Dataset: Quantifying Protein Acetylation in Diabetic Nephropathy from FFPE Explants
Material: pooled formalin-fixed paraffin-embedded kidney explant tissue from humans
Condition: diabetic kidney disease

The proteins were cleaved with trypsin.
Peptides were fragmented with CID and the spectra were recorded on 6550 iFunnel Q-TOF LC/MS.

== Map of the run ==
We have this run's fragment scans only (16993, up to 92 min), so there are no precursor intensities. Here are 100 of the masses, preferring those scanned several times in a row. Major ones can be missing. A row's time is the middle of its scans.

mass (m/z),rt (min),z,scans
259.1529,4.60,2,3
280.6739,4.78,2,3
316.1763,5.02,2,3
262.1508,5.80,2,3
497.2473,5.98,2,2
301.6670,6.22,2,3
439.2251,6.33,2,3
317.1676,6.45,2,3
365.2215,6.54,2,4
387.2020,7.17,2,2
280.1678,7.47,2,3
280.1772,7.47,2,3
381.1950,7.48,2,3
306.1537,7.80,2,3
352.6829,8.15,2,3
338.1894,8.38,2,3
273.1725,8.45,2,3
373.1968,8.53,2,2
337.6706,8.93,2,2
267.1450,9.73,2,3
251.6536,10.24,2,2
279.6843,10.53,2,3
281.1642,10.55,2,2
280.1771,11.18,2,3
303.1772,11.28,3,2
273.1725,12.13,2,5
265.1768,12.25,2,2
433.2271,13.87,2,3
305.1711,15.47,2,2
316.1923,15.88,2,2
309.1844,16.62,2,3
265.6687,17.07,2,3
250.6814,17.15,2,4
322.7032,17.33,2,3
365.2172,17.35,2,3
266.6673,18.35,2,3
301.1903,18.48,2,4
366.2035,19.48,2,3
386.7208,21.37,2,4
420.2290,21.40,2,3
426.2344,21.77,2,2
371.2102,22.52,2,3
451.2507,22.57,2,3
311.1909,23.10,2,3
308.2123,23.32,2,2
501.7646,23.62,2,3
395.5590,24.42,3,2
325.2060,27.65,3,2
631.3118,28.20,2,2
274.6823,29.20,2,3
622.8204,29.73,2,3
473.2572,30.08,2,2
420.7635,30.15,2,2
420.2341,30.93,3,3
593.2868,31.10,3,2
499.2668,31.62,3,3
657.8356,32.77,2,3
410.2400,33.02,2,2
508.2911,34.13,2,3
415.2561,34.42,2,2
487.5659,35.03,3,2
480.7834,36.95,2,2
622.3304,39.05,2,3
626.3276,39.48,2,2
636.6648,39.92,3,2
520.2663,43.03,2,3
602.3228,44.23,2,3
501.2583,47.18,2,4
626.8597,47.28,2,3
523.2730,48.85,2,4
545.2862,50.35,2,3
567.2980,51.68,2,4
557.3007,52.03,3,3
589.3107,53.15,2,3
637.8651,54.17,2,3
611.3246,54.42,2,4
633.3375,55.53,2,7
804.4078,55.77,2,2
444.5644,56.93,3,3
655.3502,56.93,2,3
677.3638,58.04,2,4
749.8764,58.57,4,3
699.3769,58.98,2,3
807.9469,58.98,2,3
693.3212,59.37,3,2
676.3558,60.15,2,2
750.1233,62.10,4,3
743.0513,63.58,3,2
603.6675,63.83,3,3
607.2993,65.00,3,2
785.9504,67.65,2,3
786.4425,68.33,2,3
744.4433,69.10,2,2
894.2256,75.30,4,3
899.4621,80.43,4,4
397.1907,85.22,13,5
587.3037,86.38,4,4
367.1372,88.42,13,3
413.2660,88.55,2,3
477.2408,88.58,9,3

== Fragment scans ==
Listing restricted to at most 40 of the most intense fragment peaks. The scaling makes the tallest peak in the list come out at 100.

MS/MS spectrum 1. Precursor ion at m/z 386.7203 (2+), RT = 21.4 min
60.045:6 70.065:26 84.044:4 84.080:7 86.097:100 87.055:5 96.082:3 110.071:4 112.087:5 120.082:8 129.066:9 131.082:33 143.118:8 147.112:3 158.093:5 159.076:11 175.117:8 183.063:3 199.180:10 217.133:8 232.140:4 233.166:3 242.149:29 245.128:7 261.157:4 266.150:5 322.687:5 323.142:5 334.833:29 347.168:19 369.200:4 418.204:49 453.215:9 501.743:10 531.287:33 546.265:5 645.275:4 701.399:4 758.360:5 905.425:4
Matched peaks: {"imm(L/I)": 86.097, "imm(R-NH3)": 112.087, "b2": 129.066, "y1-NH3": 158.093, "y1": 175.117, "b3": 242.149, "y5++": 266.150, "y6++": 322.687, "y3": 347.168, "y4": 418.204, "y5": 531.287, "y7": 701.399}
Proposed peptide: AGLLAGDR
Certainty: 99%
From: Na(+)/H(+) exchange regulatory cofactor NHE-RF1 (NHERF1, O14745)

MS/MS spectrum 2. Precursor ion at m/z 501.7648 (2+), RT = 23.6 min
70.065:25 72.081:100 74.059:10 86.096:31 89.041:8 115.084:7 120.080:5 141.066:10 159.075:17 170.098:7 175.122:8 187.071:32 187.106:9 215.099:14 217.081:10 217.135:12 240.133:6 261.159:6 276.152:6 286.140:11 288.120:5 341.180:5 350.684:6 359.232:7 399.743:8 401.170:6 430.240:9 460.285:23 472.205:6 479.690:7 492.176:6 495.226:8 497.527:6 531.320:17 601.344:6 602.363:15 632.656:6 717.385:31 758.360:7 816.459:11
Matched peaks: {"imm(V)": 72.081, "imm(T)": 74.059, "imm(L/I)": 86.096, "a2": 159.075, "y1": 175.122, "b2": 187.071, "b3": 286.140, "y7-NH3++": 350.684, "b4": 401.170, "y4": 460.285, "b5": 472.205, "y5": 531.320, "y6": 602.363, "y7": 717.385, "y8": 816.459}
Proposed peptide: ADVDAATLAR
Certainty: 99%
From: Desmin (DES, P17661)

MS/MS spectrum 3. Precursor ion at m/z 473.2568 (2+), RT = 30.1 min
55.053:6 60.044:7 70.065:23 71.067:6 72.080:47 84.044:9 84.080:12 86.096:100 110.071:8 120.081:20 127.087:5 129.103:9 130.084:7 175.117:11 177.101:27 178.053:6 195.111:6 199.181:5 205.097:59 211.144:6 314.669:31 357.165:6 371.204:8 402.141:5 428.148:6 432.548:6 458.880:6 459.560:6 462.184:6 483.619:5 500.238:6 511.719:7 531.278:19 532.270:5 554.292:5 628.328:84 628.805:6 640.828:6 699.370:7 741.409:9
Matched peaks: {"imm(S)": 60.044, "imm(P)": 70.065, "imm(E-H2O)": 84.044, "imm(K-NH3)": 84.080, "imm(L/I)": 86.096, "imm(F)": 120.081, "y1-H2O": 129.103, "y1-NH3": 130.084, "a2": 177.101, "int. PP": 195.111, "b2": 205.097, "int. LP": 211.144, "y6++": 314.669, "y7++": 371.204, "y5": 531.278, "y6": 628.328, "y7": 741.409}
Proposed peptide: GFLPPASEK
Certainty: 90%
From: Betaine--homocysteine S-methyltransferase 1 (BHMT, Q93088) (or a close relative)

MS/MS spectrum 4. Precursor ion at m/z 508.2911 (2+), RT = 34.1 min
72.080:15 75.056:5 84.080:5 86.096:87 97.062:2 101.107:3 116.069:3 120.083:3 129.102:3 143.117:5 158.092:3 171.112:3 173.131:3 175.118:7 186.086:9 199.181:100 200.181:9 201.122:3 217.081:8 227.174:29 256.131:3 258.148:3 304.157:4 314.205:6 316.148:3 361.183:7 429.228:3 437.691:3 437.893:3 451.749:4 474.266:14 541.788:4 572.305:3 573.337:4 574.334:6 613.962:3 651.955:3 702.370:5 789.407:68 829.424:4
Matched peaks: {"imm(V)": 72.080, "imm(L/I)": 86.096, "int. IG-CO": 143.117, "y1-NH3": 158.092, "int. IG": 171.112, "y1": 175.118, "a2": 199.181, "int. IS": 201.122, "int. SE": 217.081, "b2": 227.174, "y2": 304.157, "b3": 314.205, "int. SEV": 316.148, "y3": 361.183, "y8++": 451.749, "y4": 474.266, "y5": 573.337, "y6": 702.370, "y7": 789.407}
Proposed peptide: LISEVIGER
Certainty: 99%
From: Glycerol-3-phosphate dehydrogenase [NAD(+)], cytoplasmic (GPD1, P21695)

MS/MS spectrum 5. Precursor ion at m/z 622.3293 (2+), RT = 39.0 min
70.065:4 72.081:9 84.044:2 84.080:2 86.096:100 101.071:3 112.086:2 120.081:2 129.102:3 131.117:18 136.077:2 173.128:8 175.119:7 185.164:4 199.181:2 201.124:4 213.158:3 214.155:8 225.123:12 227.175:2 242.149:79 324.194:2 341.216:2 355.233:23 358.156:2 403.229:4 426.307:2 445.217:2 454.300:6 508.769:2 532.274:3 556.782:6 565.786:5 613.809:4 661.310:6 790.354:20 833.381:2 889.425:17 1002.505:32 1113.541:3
Matched peaks: {"imm(V)": 72.081, "imm(E-H2O)": 84.044, "imm(L/I)": 86.096, "imm(Q)": 101.071, "imm(R-NH3)": 112.086, "y1": 175.119, "int. LV-CO": 185.164, "int. LV": 213.158, "a2": 214.155, "b2-NH3": 225.123, "b2": 242.149, "int. QLV": 341.216, "b3": 355.233, "y3": 403.229, "a4": 426.307, "y7++": 445.217, "b4": 454.300, "y4": 532.274, "y9-H2O++": 556.782, "y9++": 565.786, "precursor-NH3++": 613.809, "y5": 661.310, "y6": 790.354, "y7": 889.425, "y8": 1002.505, "y9-NH3": 1113.541}
Proposed peptide: IQLVEEELDR
Certainty: 99%
From: Tropomyosin alpha-4 chain (TPM4, P67936) (or a close relative)

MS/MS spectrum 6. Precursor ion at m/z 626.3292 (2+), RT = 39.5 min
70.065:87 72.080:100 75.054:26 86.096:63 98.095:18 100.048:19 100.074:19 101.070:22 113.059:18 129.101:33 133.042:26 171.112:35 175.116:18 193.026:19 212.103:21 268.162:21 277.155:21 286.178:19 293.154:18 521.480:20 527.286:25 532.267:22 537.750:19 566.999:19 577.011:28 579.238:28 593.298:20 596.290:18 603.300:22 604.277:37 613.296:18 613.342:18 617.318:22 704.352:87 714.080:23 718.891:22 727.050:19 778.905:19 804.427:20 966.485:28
Matched peaks: {"imm(V)": 72.080, "imm(L/I)": 86.096, "y1": 175.116, "b3-H2O": 268.162, "b3": 286.178, "y5-H2O++": 293.154, "y4": 532.267, "y5": 603.300, "precursor-H2O++": 617.318, "y6": 704.352, "y8": 966.485}
Proposed peptide: ATLYVTAIEDR
Certainty: 99%
From: Protein arginine N-methyltransferase 1 (PRMT1, Q99873)

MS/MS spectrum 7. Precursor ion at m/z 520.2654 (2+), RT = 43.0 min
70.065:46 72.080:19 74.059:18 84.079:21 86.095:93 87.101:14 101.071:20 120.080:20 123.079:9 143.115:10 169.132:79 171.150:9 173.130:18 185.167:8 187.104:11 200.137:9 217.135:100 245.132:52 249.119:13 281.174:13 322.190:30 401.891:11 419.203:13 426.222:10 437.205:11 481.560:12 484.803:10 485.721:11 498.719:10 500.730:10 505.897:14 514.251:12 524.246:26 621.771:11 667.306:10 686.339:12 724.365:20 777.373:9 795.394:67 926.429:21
Matched peaks: {"imm(L/I)": 86.095, "imm(F)": 120.080, "a2": 217.135, "b2": 245.132, "y2": 322.190, "y3-H2O": 419.203, "y4": 524.246, "y6": 724.365, "y7": 795.394, "y8": 926.429}
Proposed peptide: LMASLSDFR
Certainty: 99%
From: Transforming growth factor beta-1-induced transcript 1 protein (TGFB1I1, O43294)

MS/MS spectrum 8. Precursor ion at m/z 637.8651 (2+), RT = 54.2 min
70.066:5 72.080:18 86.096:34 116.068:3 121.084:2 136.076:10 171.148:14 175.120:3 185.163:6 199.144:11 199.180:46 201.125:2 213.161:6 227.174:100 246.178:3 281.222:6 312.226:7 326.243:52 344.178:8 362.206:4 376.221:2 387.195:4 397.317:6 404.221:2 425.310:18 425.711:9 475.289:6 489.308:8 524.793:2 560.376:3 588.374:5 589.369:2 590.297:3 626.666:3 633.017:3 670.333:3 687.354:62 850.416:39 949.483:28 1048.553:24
Matched peaks: {"imm(P)": 70.066, "imm(V)": 72.080, "imm(L/I)": 86.096, "imm(Y)": 136.076, "int. VV-CO": 171.148, "y1": 175.120, "int. LV-CO": 185.163, "int. VV": 199.144, "a2": 199.180, "int. LV": 213.161, "b2": 227.174, "int. LVV": 312.226, "b3": 326.243, "y5++": 344.178, "int. VVY": 362.206, "y3-NH3": 387.195, "a4": 397.317, "y3": 404.221, "b4": 425.310, "y6++": 425.711, "int. LVVY": 475.289, "a5": 560.376, "b5": 588.374, "y4": 590.297, "y5-NH3": 670.333, "y5": 687.354, "y6": 850.416, "y7": 949.483, "y8": 1048.553}
Proposed peptide: LLVVYPWTQR
Certainty: 99%
From: Hemoglobin subunit beta (HBB, P68871) (or a close relative)

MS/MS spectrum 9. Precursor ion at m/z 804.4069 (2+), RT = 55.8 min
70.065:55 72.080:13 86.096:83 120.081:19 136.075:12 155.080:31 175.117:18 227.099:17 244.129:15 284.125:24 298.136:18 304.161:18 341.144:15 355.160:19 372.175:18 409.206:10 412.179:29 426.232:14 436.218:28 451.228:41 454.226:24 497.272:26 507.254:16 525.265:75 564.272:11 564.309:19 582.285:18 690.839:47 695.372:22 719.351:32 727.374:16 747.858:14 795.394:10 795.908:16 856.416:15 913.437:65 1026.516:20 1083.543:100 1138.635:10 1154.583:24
Matched peaks: {"imm(P)": 70.065, "imm(L/I)": 86.096, "imm(F)": 120.081, "imm(Y)": 136.075, "int. GP": 155.080, "y1": 175.117, "int. GPE": 284.125, "int. PEA": 298.136, "y2": 304.161, "int. GGPE": 341.144, "int. GPEA": 355.160, "a5": 426.232, "b5-H2O": 436.218, "y3": 451.228, "b5": 454.226, "a6": 497.272, "b6-H2O": 507.254, "b6": 525.265, "b7-H2O": 564.272, "y4": 564.309, "b7": 582.285, "y12++": 690.839, "b8": 695.372, "y13++": 719.351, "y5": 727.374, "y14++": 747.858, "precursor-H2O++": 795.394, "y6": 856.416, "y7": 913.437, "y8": 1026.516, "y9": 1083.543, "y10": 1154.583}
Proposed peptide: LGGPEAGLGEYLFER
Certainty: 99%
From: Ferritin light chain (FTL, P02792)

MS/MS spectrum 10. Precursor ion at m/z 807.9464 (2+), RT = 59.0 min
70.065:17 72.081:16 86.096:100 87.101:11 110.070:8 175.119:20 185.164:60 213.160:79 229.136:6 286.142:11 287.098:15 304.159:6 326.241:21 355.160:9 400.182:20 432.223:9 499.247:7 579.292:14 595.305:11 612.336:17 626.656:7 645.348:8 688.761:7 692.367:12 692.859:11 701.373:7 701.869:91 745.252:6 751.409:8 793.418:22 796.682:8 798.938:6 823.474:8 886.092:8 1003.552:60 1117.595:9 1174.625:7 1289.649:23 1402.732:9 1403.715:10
Matched peaks: {"imm(P)": 70.065, "imm(V)": 72.081, "imm(L/I)": 86.096, "imm(L/I) isotope": 87.101, "y1": 175.119, "a2": 185.164, "b2": 213.160, "int. IN[+0.9840]G": 286.142, "int. N[+0.9840]GN": 287.098, "y2": 304.159, "b3": 326.241, "int. IN[+0.9840]GN": 400.182, "y3": 432.223, "y4": 579.292, "b6-NH3": 595.305, "b6": 612.336, "y5": 692.367, "y12-H2O++": 692.859, "y12++": 701.869, "y13++": 751.409, "y6": 793.418, "precursor-H2O++": 798.938, "y8": 1003.552, "y9": 1117.595, "y10": 1174.625, "y11": 1289.649, "y12": 1402.732}
Proposed peptide: LVIN[+0.9840]GNPITIFQER
Certainty: 99%
From: Glyceraldehyde-3-phosphate dehydrogenase (GAPDH, P04406)

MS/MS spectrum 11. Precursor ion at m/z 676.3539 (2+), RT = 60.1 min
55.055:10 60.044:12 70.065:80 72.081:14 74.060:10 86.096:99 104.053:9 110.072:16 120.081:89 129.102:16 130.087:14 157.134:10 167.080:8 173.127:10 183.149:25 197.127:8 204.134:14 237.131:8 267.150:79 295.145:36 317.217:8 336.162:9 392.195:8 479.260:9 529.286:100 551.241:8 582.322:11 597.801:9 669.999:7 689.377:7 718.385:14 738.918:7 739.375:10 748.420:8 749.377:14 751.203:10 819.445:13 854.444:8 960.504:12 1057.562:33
Matched peaks: {"imm(S)": 60.044, "imm(P)": 70.065, "imm(L/I)": 86.096, "imm(F)": 120.081, "y1-H2O": 129.102, "y1-NH3": 130.087, "y2": 204.134, "a2": 267.150, "b2": 295.145, "y3": 317.217, "b3": 392.195, "y9++": 529.286, "y6": 718.385, "y8": 960.504, "y9": 1057.562}
Proposed peptide: FFPLESWQIGK
Certainty: 99%
From: D-dopachrome decarboxylase (DDT, P30046)

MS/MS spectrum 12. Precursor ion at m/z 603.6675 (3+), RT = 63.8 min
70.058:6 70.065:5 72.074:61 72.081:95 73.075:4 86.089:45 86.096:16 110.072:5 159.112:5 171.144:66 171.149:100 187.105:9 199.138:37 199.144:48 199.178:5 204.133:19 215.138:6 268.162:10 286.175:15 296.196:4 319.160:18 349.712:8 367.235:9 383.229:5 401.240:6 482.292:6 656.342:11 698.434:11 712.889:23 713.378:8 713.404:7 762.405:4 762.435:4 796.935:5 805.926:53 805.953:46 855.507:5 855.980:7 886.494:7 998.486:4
Matched peaks: {"imm(V)": 72.081, "imm(L/I)": 86.096, "imm(H)": 110.072, "a2": 171.149, "y2-NH3": 187.105, "b2": 199.144, "y2": 204.133, "int. LT": 215.138, "b3-H2O": 268.162, "b3": 286.175, "y3": 319.160, "b4-H2O": 367.235, "int. SVLT": 401.240, "y11++": 656.342, "b7": 698.434, "y12++": 712.889, "y13++": 762.405, "y14-H2O++": 796.935, "y14++": 805.926, "y8": 998.486}
Proposed peptide: VVSVLTVLHQDWLN[+0.9840]GK
Certainty: 99%
From: Immunoglobulin gamma-1 heavy chain (P0DOX5) (or a close relative)

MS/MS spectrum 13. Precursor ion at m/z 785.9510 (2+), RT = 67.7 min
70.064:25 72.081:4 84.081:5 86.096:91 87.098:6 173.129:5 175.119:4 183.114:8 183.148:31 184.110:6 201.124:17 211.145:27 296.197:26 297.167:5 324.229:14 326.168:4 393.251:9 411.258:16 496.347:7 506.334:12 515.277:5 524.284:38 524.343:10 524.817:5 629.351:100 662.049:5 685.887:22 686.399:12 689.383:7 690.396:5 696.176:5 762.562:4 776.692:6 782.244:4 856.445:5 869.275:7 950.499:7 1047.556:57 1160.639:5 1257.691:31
Matched peaks: {"imm(P)": 70.064, "imm(L/I)": 86.096, "imm(L/I) isotope": 87.098, "a2": 173.129, "y1": 175.119, "b2-H2O": 183.114, "int. LP-CO": 183.148, "b2": 201.124, "int. LP": 211.145, "b3-H2O": 296.197, "int. LPL": 324.229, "b4-H2O": 393.251, "b4": 411.258, "a5": 496.347, "b5-H2O": 506.334, "y9-H2O++": 515.277, "y9++": 524.284, "b5": 524.343, "y11++": 629.351, "y12++": 685.887, "y6": 689.383, "y8": 950.499, "y9": 1047.556, "y10": 1160.639, "y11": 1257.691}
Proposed peptide: ISLPLPNFSSLNLR
Certainty: 99%
From: Vimentin (VIM, P08670)

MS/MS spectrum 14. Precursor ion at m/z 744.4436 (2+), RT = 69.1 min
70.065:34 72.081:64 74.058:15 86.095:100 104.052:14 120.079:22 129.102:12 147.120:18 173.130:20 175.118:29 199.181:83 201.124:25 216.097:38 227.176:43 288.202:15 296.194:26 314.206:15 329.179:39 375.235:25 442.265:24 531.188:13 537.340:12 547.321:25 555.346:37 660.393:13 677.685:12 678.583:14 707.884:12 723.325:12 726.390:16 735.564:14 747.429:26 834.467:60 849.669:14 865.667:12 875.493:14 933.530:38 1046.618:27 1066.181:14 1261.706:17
Matched peaks: {"imm(V)": 72.081, "imm(T)": 74.058, "imm(L/I)": 86.095, "int. IS-CO": 173.130, "y1": 175.118, "a2": 199.181, "int. IS": 201.124, "int. SQ": 216.097, "b2": 227.176, "y2": 288.202, "b3-H2O": 296.194, "b3": 314.206, "int. ISQ": 329.179, "y3": 375.235, "b4": 442.265, "b5-H2O": 537.340, "y5": 547.321, "b5": 555.346, "y6": 660.393, "y7": 747.429, "y8": 834.467, "y9": 933.530, "y10": 1046.618, "y12": 1261.706}
Proposed peptide: LISQIVSSITASLR
Certainty: 99%
From: Tubulin alpha-1B chain (TUBA1B, P68363) (or a close relative)

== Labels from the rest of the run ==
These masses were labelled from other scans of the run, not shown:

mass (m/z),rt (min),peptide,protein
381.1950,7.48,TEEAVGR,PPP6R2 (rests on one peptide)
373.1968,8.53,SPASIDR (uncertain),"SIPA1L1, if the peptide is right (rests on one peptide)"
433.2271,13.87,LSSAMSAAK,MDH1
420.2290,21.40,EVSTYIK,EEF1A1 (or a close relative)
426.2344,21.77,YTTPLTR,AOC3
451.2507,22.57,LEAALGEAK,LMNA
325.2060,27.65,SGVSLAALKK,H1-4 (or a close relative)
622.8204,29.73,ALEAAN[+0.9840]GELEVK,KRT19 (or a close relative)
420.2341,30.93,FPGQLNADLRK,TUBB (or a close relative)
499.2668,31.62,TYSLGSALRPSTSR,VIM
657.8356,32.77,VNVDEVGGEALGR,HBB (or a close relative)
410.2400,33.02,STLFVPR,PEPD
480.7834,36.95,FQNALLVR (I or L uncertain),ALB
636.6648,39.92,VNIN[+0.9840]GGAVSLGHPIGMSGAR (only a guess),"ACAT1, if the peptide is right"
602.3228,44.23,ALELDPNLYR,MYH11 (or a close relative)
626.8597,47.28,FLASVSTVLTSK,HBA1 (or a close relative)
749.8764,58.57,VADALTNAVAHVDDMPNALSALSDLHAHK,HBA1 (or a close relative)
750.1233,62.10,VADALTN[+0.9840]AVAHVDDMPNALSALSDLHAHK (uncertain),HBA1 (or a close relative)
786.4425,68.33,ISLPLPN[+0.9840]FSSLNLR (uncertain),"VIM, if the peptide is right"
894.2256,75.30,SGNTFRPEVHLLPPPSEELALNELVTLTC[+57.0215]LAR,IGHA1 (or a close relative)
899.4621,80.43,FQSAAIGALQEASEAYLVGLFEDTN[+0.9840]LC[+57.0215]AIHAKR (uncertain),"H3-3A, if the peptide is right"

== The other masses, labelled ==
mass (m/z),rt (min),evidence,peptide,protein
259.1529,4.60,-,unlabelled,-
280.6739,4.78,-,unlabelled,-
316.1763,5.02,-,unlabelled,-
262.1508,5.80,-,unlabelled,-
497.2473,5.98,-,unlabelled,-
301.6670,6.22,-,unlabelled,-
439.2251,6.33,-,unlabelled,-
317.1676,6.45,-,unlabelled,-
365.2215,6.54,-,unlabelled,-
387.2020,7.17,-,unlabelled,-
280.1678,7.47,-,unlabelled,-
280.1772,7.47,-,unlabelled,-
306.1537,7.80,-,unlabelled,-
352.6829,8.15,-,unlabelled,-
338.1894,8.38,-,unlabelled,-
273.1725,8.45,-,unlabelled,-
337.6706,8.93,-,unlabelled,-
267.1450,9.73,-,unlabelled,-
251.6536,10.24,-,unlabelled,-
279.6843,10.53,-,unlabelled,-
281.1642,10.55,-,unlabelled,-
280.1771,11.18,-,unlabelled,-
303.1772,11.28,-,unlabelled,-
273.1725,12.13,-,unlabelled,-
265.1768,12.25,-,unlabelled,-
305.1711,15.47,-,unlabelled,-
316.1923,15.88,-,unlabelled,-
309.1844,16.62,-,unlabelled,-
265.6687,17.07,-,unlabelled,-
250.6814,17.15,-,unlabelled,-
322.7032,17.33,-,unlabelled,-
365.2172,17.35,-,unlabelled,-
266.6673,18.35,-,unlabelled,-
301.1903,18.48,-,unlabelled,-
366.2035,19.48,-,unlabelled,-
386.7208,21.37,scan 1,AGLLAGDR,NHERF1
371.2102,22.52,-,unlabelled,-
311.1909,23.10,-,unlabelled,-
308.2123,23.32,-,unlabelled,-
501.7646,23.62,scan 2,ADVDAATLAR,DES
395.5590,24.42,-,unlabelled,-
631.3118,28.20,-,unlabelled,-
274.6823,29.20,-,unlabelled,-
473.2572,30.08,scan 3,GFLPPASEK,BHMT (or a close relative)
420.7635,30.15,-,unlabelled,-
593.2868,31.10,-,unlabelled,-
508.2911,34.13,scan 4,LISEVIGER,GPD1
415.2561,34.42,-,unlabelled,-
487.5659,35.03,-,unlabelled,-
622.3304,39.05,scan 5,IQLVEEELDR,TPM4 (or a close relative)
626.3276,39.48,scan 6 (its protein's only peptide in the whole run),ATLYVTAIEDR,PRMT1 (rests on one peptide)
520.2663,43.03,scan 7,LMASLSDFR,TGFB1I1
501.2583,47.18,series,"likely an ethoxylated polymer, one of a series with steps of C2H4O",-
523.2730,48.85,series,"likely an ethoxylated polymer, one of a series with steps of C2H4O",-
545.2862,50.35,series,"likely an ethoxylated polymer, one of a series with steps of C2H4O",-
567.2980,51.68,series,"likely an ethoxylated polymer, one of a series with steps of C2H4O",-
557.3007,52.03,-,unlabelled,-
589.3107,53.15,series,"likely an ethoxylated polymer, one of a series with steps of C2H4O",-
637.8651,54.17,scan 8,LLVVYPWTQR,HBB (or a close relative)
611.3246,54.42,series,"likely an ethoxylated polymer, one of a series with steps of C2H4O",-
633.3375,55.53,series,"likely an ethoxylated polymer, one of a series with steps of C2H4O",-
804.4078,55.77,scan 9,LGGPEAGLGEYLFER,FTL
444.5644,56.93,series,"likely an ethoxylated polymer, one of a series with steps of C2H4O",-
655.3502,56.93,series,"likely an ethoxylated polymer, one of a series with steps of C2H4O",-
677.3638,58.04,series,"likely an ethoxylated polymer, one of a series with steps of C2H4O",-
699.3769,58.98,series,"likely an ethoxylated polymer, one of a series with steps of C2H4O",-
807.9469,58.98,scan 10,LVIN[+0.9840]GNPITIFQER,GAPDH
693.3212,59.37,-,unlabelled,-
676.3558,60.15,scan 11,FFPLESWQIGK,DDT
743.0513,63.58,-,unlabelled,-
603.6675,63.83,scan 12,VVSVLTVLHQDWLN[+0.9840]GK,Immunoglobulin gamma-1 heavy chain (P0DOX5) (or a close relative)
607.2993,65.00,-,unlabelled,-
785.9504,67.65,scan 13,ISLPLPNFSSLNLR,VIM
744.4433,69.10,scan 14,LISQIVSSITASLR,TUBA1B (or a close relative)
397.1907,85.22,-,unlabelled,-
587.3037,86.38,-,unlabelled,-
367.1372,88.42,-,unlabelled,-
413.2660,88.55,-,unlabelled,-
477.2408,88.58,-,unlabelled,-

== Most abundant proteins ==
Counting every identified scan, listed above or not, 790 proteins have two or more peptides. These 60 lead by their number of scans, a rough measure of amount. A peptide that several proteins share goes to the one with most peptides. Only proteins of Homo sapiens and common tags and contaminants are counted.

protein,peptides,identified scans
"Albumin (ALB, P02768)",74,182
"Hemoglobin subunit beta (HBB, P68871)",38,116
"Collagen alpha-3(VI) chain (COL6A3, P12111)",87,115
"Actin, cytoplasmic 2 (ACTG1, P63261) (or a close relative)",38,100
"Filamin-A (FLNA, P21333)",76,93
"Vimentin (VIM, P08670)",49,84
"Hemoglobin subunit alpha (HBA1, P69905)",26,84
"Myosin-9 (MYH9, P35579)",61,77
"Basement membrane-specific heparan sulfate proteoglycan core protein (HSPG2, P98160)",61,76
"Alpha-actinin-4 (ACTN4, O43707)",43,53
"Clathrin heavy chain 1 (CLTC, Q00610)",41,46
"Alpha-enolase (ENO1, P06733)",28,46
"Tubulin beta chain (TUBB, P07437)",24,46
"ATP synthase F(1) complex subunit alpha, mitochondrial (ATP5F1A, P25705)",32,45
"Complement C3 (C3, P01024)",39,43
"Glyceraldehyde-3-phosphate dehydrogenase (GAPDH, P04406)",24,43
"Histone H4 (H4C1, P62805)",16,43
"Glycine amidinotransferase, mitochondrial (GATM, P50440)",28,42
"Vinculin (VCL, P18206)",37,41
"Tubulin alpha-1A chain (TUBA1A, Q71U36) (or a close relative)",24,41
"Keratin, type II cytoskeletal 8 (KRT8, P05787)",31,39
"ATP synthase F(1) complex subunit beta, mitochondrial (ATP5F1B, P06576)",23,39
"Fibrillin-1 (FBN1, P35555)",34,38
"Prelamin-A/C (LMNA, P02545)",32,37
"Alpha-1-antitrypsin (SERPINA1, P01009)",26,37
"Fructose-bisphosphate aldolase B (ALDOB, P05062)",21,37
"60 kDa heat shock protein, mitochondrial (HSPD1, P10809)",26,36
"Pyruvate kinase PKM (PKM, P14618)",30,35
"Immunoglobulin heavy constant alpha 1 (IGHA1, P01876)",16,34
"Phosphoenolpyruvate carboxykinase [GTP], mitochondrial (PCK2, Q16822)",24,33
"Aminoacylase-1 (ACY1, Q03154)",21,33
"Myosin-11 (MYH11, P35749)",29,32
"Talin-1 (TLN1, Q9Y490)",29,31
"Annexin A2 (ANXA2, P07355)",23,31
"Keratin, type I cytoskeletal 19 (KRT19, P08727)",23,30
"Spectrin alpha chain, non-erythrocytic 1 (SPTAN1, Q13813)",27,29
"Low-density lipoprotein receptor-related protein 2 (LRP2, P98164)",28,28
"Elongation factor 1-alpha 1 (EEF1A1, P68104) (or a close relative)",20,28
"Histone H2A type 2-A (H2AC18, Q6FI13) (or a close relative)",14,28
"Heat shock protein HSP 90-alpha (HSP90AA1, P07900)",21,27
"Argininosuccinate synthase (ASS1, P00966)",20,27
"Histone H2B type 1-D (H2BC5, P58876) (or a close relative)",14,27
"Collagen alpha-1(VI) chain (COL6A1, P12109)",19,26
"Actin, aortic smooth muscle (ACTA2, P62736) (or a close relative)",13,26
"Histone H3.3 (H3-3A, P84243)",11,26
"Annexin A6 (ANXA6, P08133)",25,25
"Heterogeneous nuclear ribonucleoproteins A2/B1 (HNRNPA2B1, P22626)",20,25
"Phosphoglycerate kinase 1 (PGK1, P00558)",19,25
"Triosephosphate isomerase (TPI1, P60174)",17,25
"Keratin, type I cytoskeletal 18 (KRT18, P05783)",17,25
Immunoglobulin gamma-1 heavy chain (P0DOX5) (or a close relative),14,25
"Tropomyosin alpha-4 chain (TPM4, P67936)",22,24
"Complement C4-A (C4A, P0C0L4)",21,24
"Transgelin (TAGLN, Q01995)",18,24
"Annexin A5 (ANXA5, P08758)",17,24
"Trifunctional enzyme subunit alpha, mitochondrial (HADHA, P40939)",21,23
"Glutamate dehydrogenase 1, mitochondrial (GLUD1, P00367)",21,23
"Heat shock cognate 71 kDa protein (HSPA8, P11142)",20,23
"Serotransferrin (TF, P02787)",20,23
"Ezrin (EZR, P15311)",20,23

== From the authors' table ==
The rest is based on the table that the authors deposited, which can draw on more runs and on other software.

Title: Diabetic kidney disease versus non-diseased human kidney in formalin-fixed explant tissue

Kidney tissue removed from patients with diabetic kidney disease was compared with kidney tissue from donors without kidney disease. Both had been preserved by formalin fixation and paraffin embedding, and proteins were recovered and quantified by label-free mass spectrometry. Diabetic kidney disease is a leading cause of end-stage renal failure and is marked by tubular injury, scarring of the interstitium and inflammation.

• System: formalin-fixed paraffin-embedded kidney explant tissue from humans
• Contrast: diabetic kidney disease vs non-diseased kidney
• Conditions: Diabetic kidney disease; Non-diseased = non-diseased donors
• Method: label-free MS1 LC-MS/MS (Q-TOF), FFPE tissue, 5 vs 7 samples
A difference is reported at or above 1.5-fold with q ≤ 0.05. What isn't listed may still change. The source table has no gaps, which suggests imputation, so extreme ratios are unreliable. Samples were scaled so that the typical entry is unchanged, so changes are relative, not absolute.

Of 836 proteins compared, 99 were higher and 131 lower in “Diabetic kidney disease” than in “Non-diseased”.

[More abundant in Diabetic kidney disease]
gene,accession,factor
MMP7,P09237,15×
PIGR,P01833,5.4×
LTF,P02788,5.2×
LGALS3BP,Q08380,5.1×
JCHAIN,P01591,4.1×
CTSG,P08311,3.8×
MYO1C,O00159,3.6×
IGHA1,P01876,3.1×
S100A8,P05109,3.1×
VTN,P04004,2.5×
ANXA1,P04083,2.4×
UMOD,P07911,2.4×
HSPB6,O14558,2.4×
SAMHD1,Q9Y3Z3,2.4×
FBN1,P35555,2.3×
APCS,P02743,2.3×
VIM,P08670,2.3×
DCN,P07585,2.3×
MFGE8,Q08431,2.3×
S100A9,P06702,2.3×
CORO1A,P31146,2.3×
EHD2,Q9NZN4,2.3×
ARPC1B,O15143,2.2×
C9,P02748,2.2×
COL6A2,P12110,2.1×
APOE,P02649,2.1×
TPSAB1,Q15661,2.1×
DES,P17661,2×
PRPH,P41219,2×
RPL8,P62917,2×
PDCD6,O75340,2×
COL6A3,P12111,2×
F13A1,P00488,2×
RPL13A,P40429,2×
DYNC1H1,Q14204,1.9×
H4C1,P62805,1.9×
TAGLN2,P37802,1.9×
ARL6IP5,O75915,1.9×
GGT5,P36269,1.9×
PPP2R1A,P30153,1.8×
MYH6,P13533,1.8×
IQGAP1,P46940,1.8×
HLA-A,P04439,1.8×
H2AC1,Q96QV6,1.8×
RALY,Q9UKM9,1.8×
CLU,P10909,1.8×
RPL7,P18124,1.8×
RPL13,P26373,1.8×
ARHGDIB,P52566,1.8×
DDOST,P39656,1.7×
RPSA,P08865,1.7×
RPLP0,P05388,1.7×
AP2B1,P63010,1.7×
NAGK,Q9UJ70,1.7×
EMILIN1,Q9Y6C2,1.7×
AOC3,Q16853,1.7×
ARPC4,P59998,1.7×
CTNNA1,P35221,1.7×
RPS15A,P62244,1.7×
RPL10A,P62906,1.7×
H3-4,Q16695,1.7×
RPS13,P62277,1.7×
RPS8,P62241,1.7×
RPL3,P39023,1.7×
RPL5,P46777,1.7×
CCT4,P50991,1.7×
SRSF3,P84103,1.7×
ADH1B,P00325,1.7×
RPS3,P23396,1.6×
SNRPB,P14678,1.6×
TPM2,P07951,1.6×
ACTR1A,P61163,1.6×
H2BC3,P33778,1.6×
RPS9,P46781,1.6×
SLC12A1,Q13621,1.6×
RPS6,P62753,1.6×
CCT5,P48643,1.6×
RPL6,Q02878,1.6×
H2BC1,Q96A08,1.6×
S100A11,P31949,1.6×
SRSF2,Q01130,1.6×
RPL35,P42766,1.6×
HNRNPM,P52272,1.6×
RBMX,P38159,1.6×
ITGA6,P23229,1.6×
DDX39A,O00148,1.6×
ANXA6,P08133,1.6×
RPS26P11,Q5JNZ5,1.6×
CRMP1,Q14194,1.5×
RPL19,P84098,1.5×
HP1BP3,Q5SSJ5,1.5×
ARF4,P18085,1.5×
RPL17,P18621,1.5×
ARPC5,O15511,1.5×
HNRNPH3,P31942,1.5×
RPS5,P46782,1.5×
TRIM28,Q13263,1.5×
PDLIM5,Q96HC4,1.5×
RPL4,P36578,1.5×

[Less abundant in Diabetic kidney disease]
gene_name,accession,factor
HNRNPAB,Q99729,3.6×
CALB1,P05937,3.2×
SDHC,Q99643,2.8×
GPT,P24298,2.6×
FABP1,P07148,2.5×
ATP12A,P54707,2.3×
MPC2,O95563,2.3×
BHMT,Q93088,2.3×
DBT,P11182,2.2×
SUCLG1,P53597,2.2×
UQCRH,P07919,2.2×
MCCC1,Q96RQ3,2.2×
GSTM3,P21266,2.1×
IDH2,P48735,2.1×
ACADM,P11310,2.1×
CYCS,P99999,2.1×
LDHD,Q86WU2,2×
GLYAT,Q6IB77,2×
AGMAT,Q9BSE5,2×
HADH,Q16836,2×
C11orf54,Q9H0W9,2×
FAHD1,Q6P587,2×
NDUFA5,Q16718,2×
CDC14A,Q9UNH5,2×
ECHDC3,Q96DC8,2×
VDAC2,P45880,1.9×
ACAA2,P42765,1.9×
DMGDH,Q9UI17,1.9×
ALDH6A1,Q02252,1.9×
DLAT,P10515,1.9×
CA2,P00918,1.9×
NHERF1,O14745,1.9×
PDZK1,Q5T2W1,1.9×
HSPD1,P10809,1.9×
ATP1A1,P05023,1.9×
ACY1,Q03154,1.9×
BHMT2,Q9H2M3,1.9×
ECHS1,P30084,1.9×
DHRS4,Q9BTZ2,1.9×
SOD1,P00441,1.8×
HSPE1,P61604,1.8×
ACOT13,Q9NPJ3,1.8×
COX4I1,P13073,1.8×
HPD,P32754,1.8×
RIDA,P52758,1.8×
FECH,P22830,1.8×
GLUD1,P00367,1.8×
TUFM,P49411,1.8×
FH,P07954,1.8×
SLC25A5,P05141,1.8×
ATP5F1D,P30049,1.8×
ALDH4A1,P30038,1.8×
NNT,Q13423,1.8×
ALDOB,P05062,1.7×
SUCLG2,Q96I99,1.7×
ATP1B1,P05026,1.7×
TXN,P10599,1.7×
ANPEP,P15144,1.7×
NDUFA4,O00483,1.7×
PPA2,Q9H2U2,1.7×
GATM,P50440,1.7×
NDUFAB1,O14561,1.7×
CLIC4,Q9Y696,1.7×
PRODH2,Q9UF12,1.7×
MGST3,O14880,1.7×
DDC,P20711,1.7×
SUCLA2,Q9P2R7,1.7×
FBP1,P09467,1.7×
TINAG,Q9UJW2,1.7×
SFXN1,Q9H9B4,1.7×
HINT2,Q9BX68,1.7×
COX5B,P10606,1.7×
HIBCH,Q6NVY1,1.7×
COX5A,P20674,1.7×
DDTL,A6NHG4,1.7×
CC2D1B,Q5T0F9,1.7×
GATD3,P0DPI2,1.7×
CYC1,P08574,1.7×
HSDL2,Q6YN16,1.6×
CDH16,O75309,1.6×
PEBP1,P30086,1.6×
GLRX,P35754,1.6×
CISD1,Q9NZ45,1.6×
ACAT1,P24752,1.6×
PCCB,P05166,1.6×
GLS,O94925,1.6×
ACO2,Q99798,1.6×
ACSM2A,Q08AH3,1.6×
NDUFV1,P49821,1.6×
HAGH,Q16775,1.6×
DLD,P09622,1.6×
FABP3,P05413,1.6×
ALDH1L2,Q3SY69,1.6×
ACADSB,P45954,1.6×
FN3K,Q9H479,1.6×
AK2,P54819,1.6×
MME,P08473,1.6×
ETFA,P13804,1.6×
VDAC1,P21796,1.6×
GSTO1,P78417,1.6×
ATP5F1B,P06576,1.6×
SLC25A4,P12235,1.6×
MDH2,P40926,1.6×
SLC4A4,Q9Y6R1,1.6×
ATP5MF,P56134,1.6×
HMGCL,P35914,1.6×
PCCA,P05165,1.6×
NQO2,P16083,1.6×
GSTA2,P09210,1.6×
ECH1,Q13011,1.6×
NIT1,Q86X76,1.6×
CYB5A,P00167,1.6×
HSP90AA5P,Q58FG0,1.6×
ATP5PD,O75947,1.6×
LDHB,P07195,1.6×
NDUFA12,Q9UI09,1.6×
SHMT2,P34897,1.6×
AK4,P27144,1.6×
SDHB,P21912,1.6×
AKR1A1,P14550,1.6×
DCXR,Q7Z4W1,1.5×
UGT1A9,O60656,1.5×
PRDX3,P30048,1.5×
MAOB,P27338,1.5×
PTGR1,Q14914,1.5×
ECI1,P42126,1.5×
CAT,P04040,1.5×
AIFM1,O95831,1.5×
ACSM2B,Q68CK6,1.5×
HADHA,P40939,1.5×
MSRA,Q9UJ68,1.5×

Proteins that rise include matrilysin (MMP7), a marker of tubular injury and fibrosis, along with extracellular matrix components (fibrillin-1, decorin, collagen VI) and the intermediate filament protein vimentin, neutrophil and mast cell proteins (S100A8/A9, cathepsin G, lactotransferrin, tryptase) and IgA with its J chain and the polymeric immunoglobulin receptor. Many mitochondrial enzymes of oxidative phosphorylation, fatty acid oxidation and branched-chain amino acid breakdown fall, as does calbindin, a distal tubule marker. Much of this pattern may reflect loss of tubular epithelium and gain of scar tissue and immune cells in diseased kidneys, not changes within individual cells.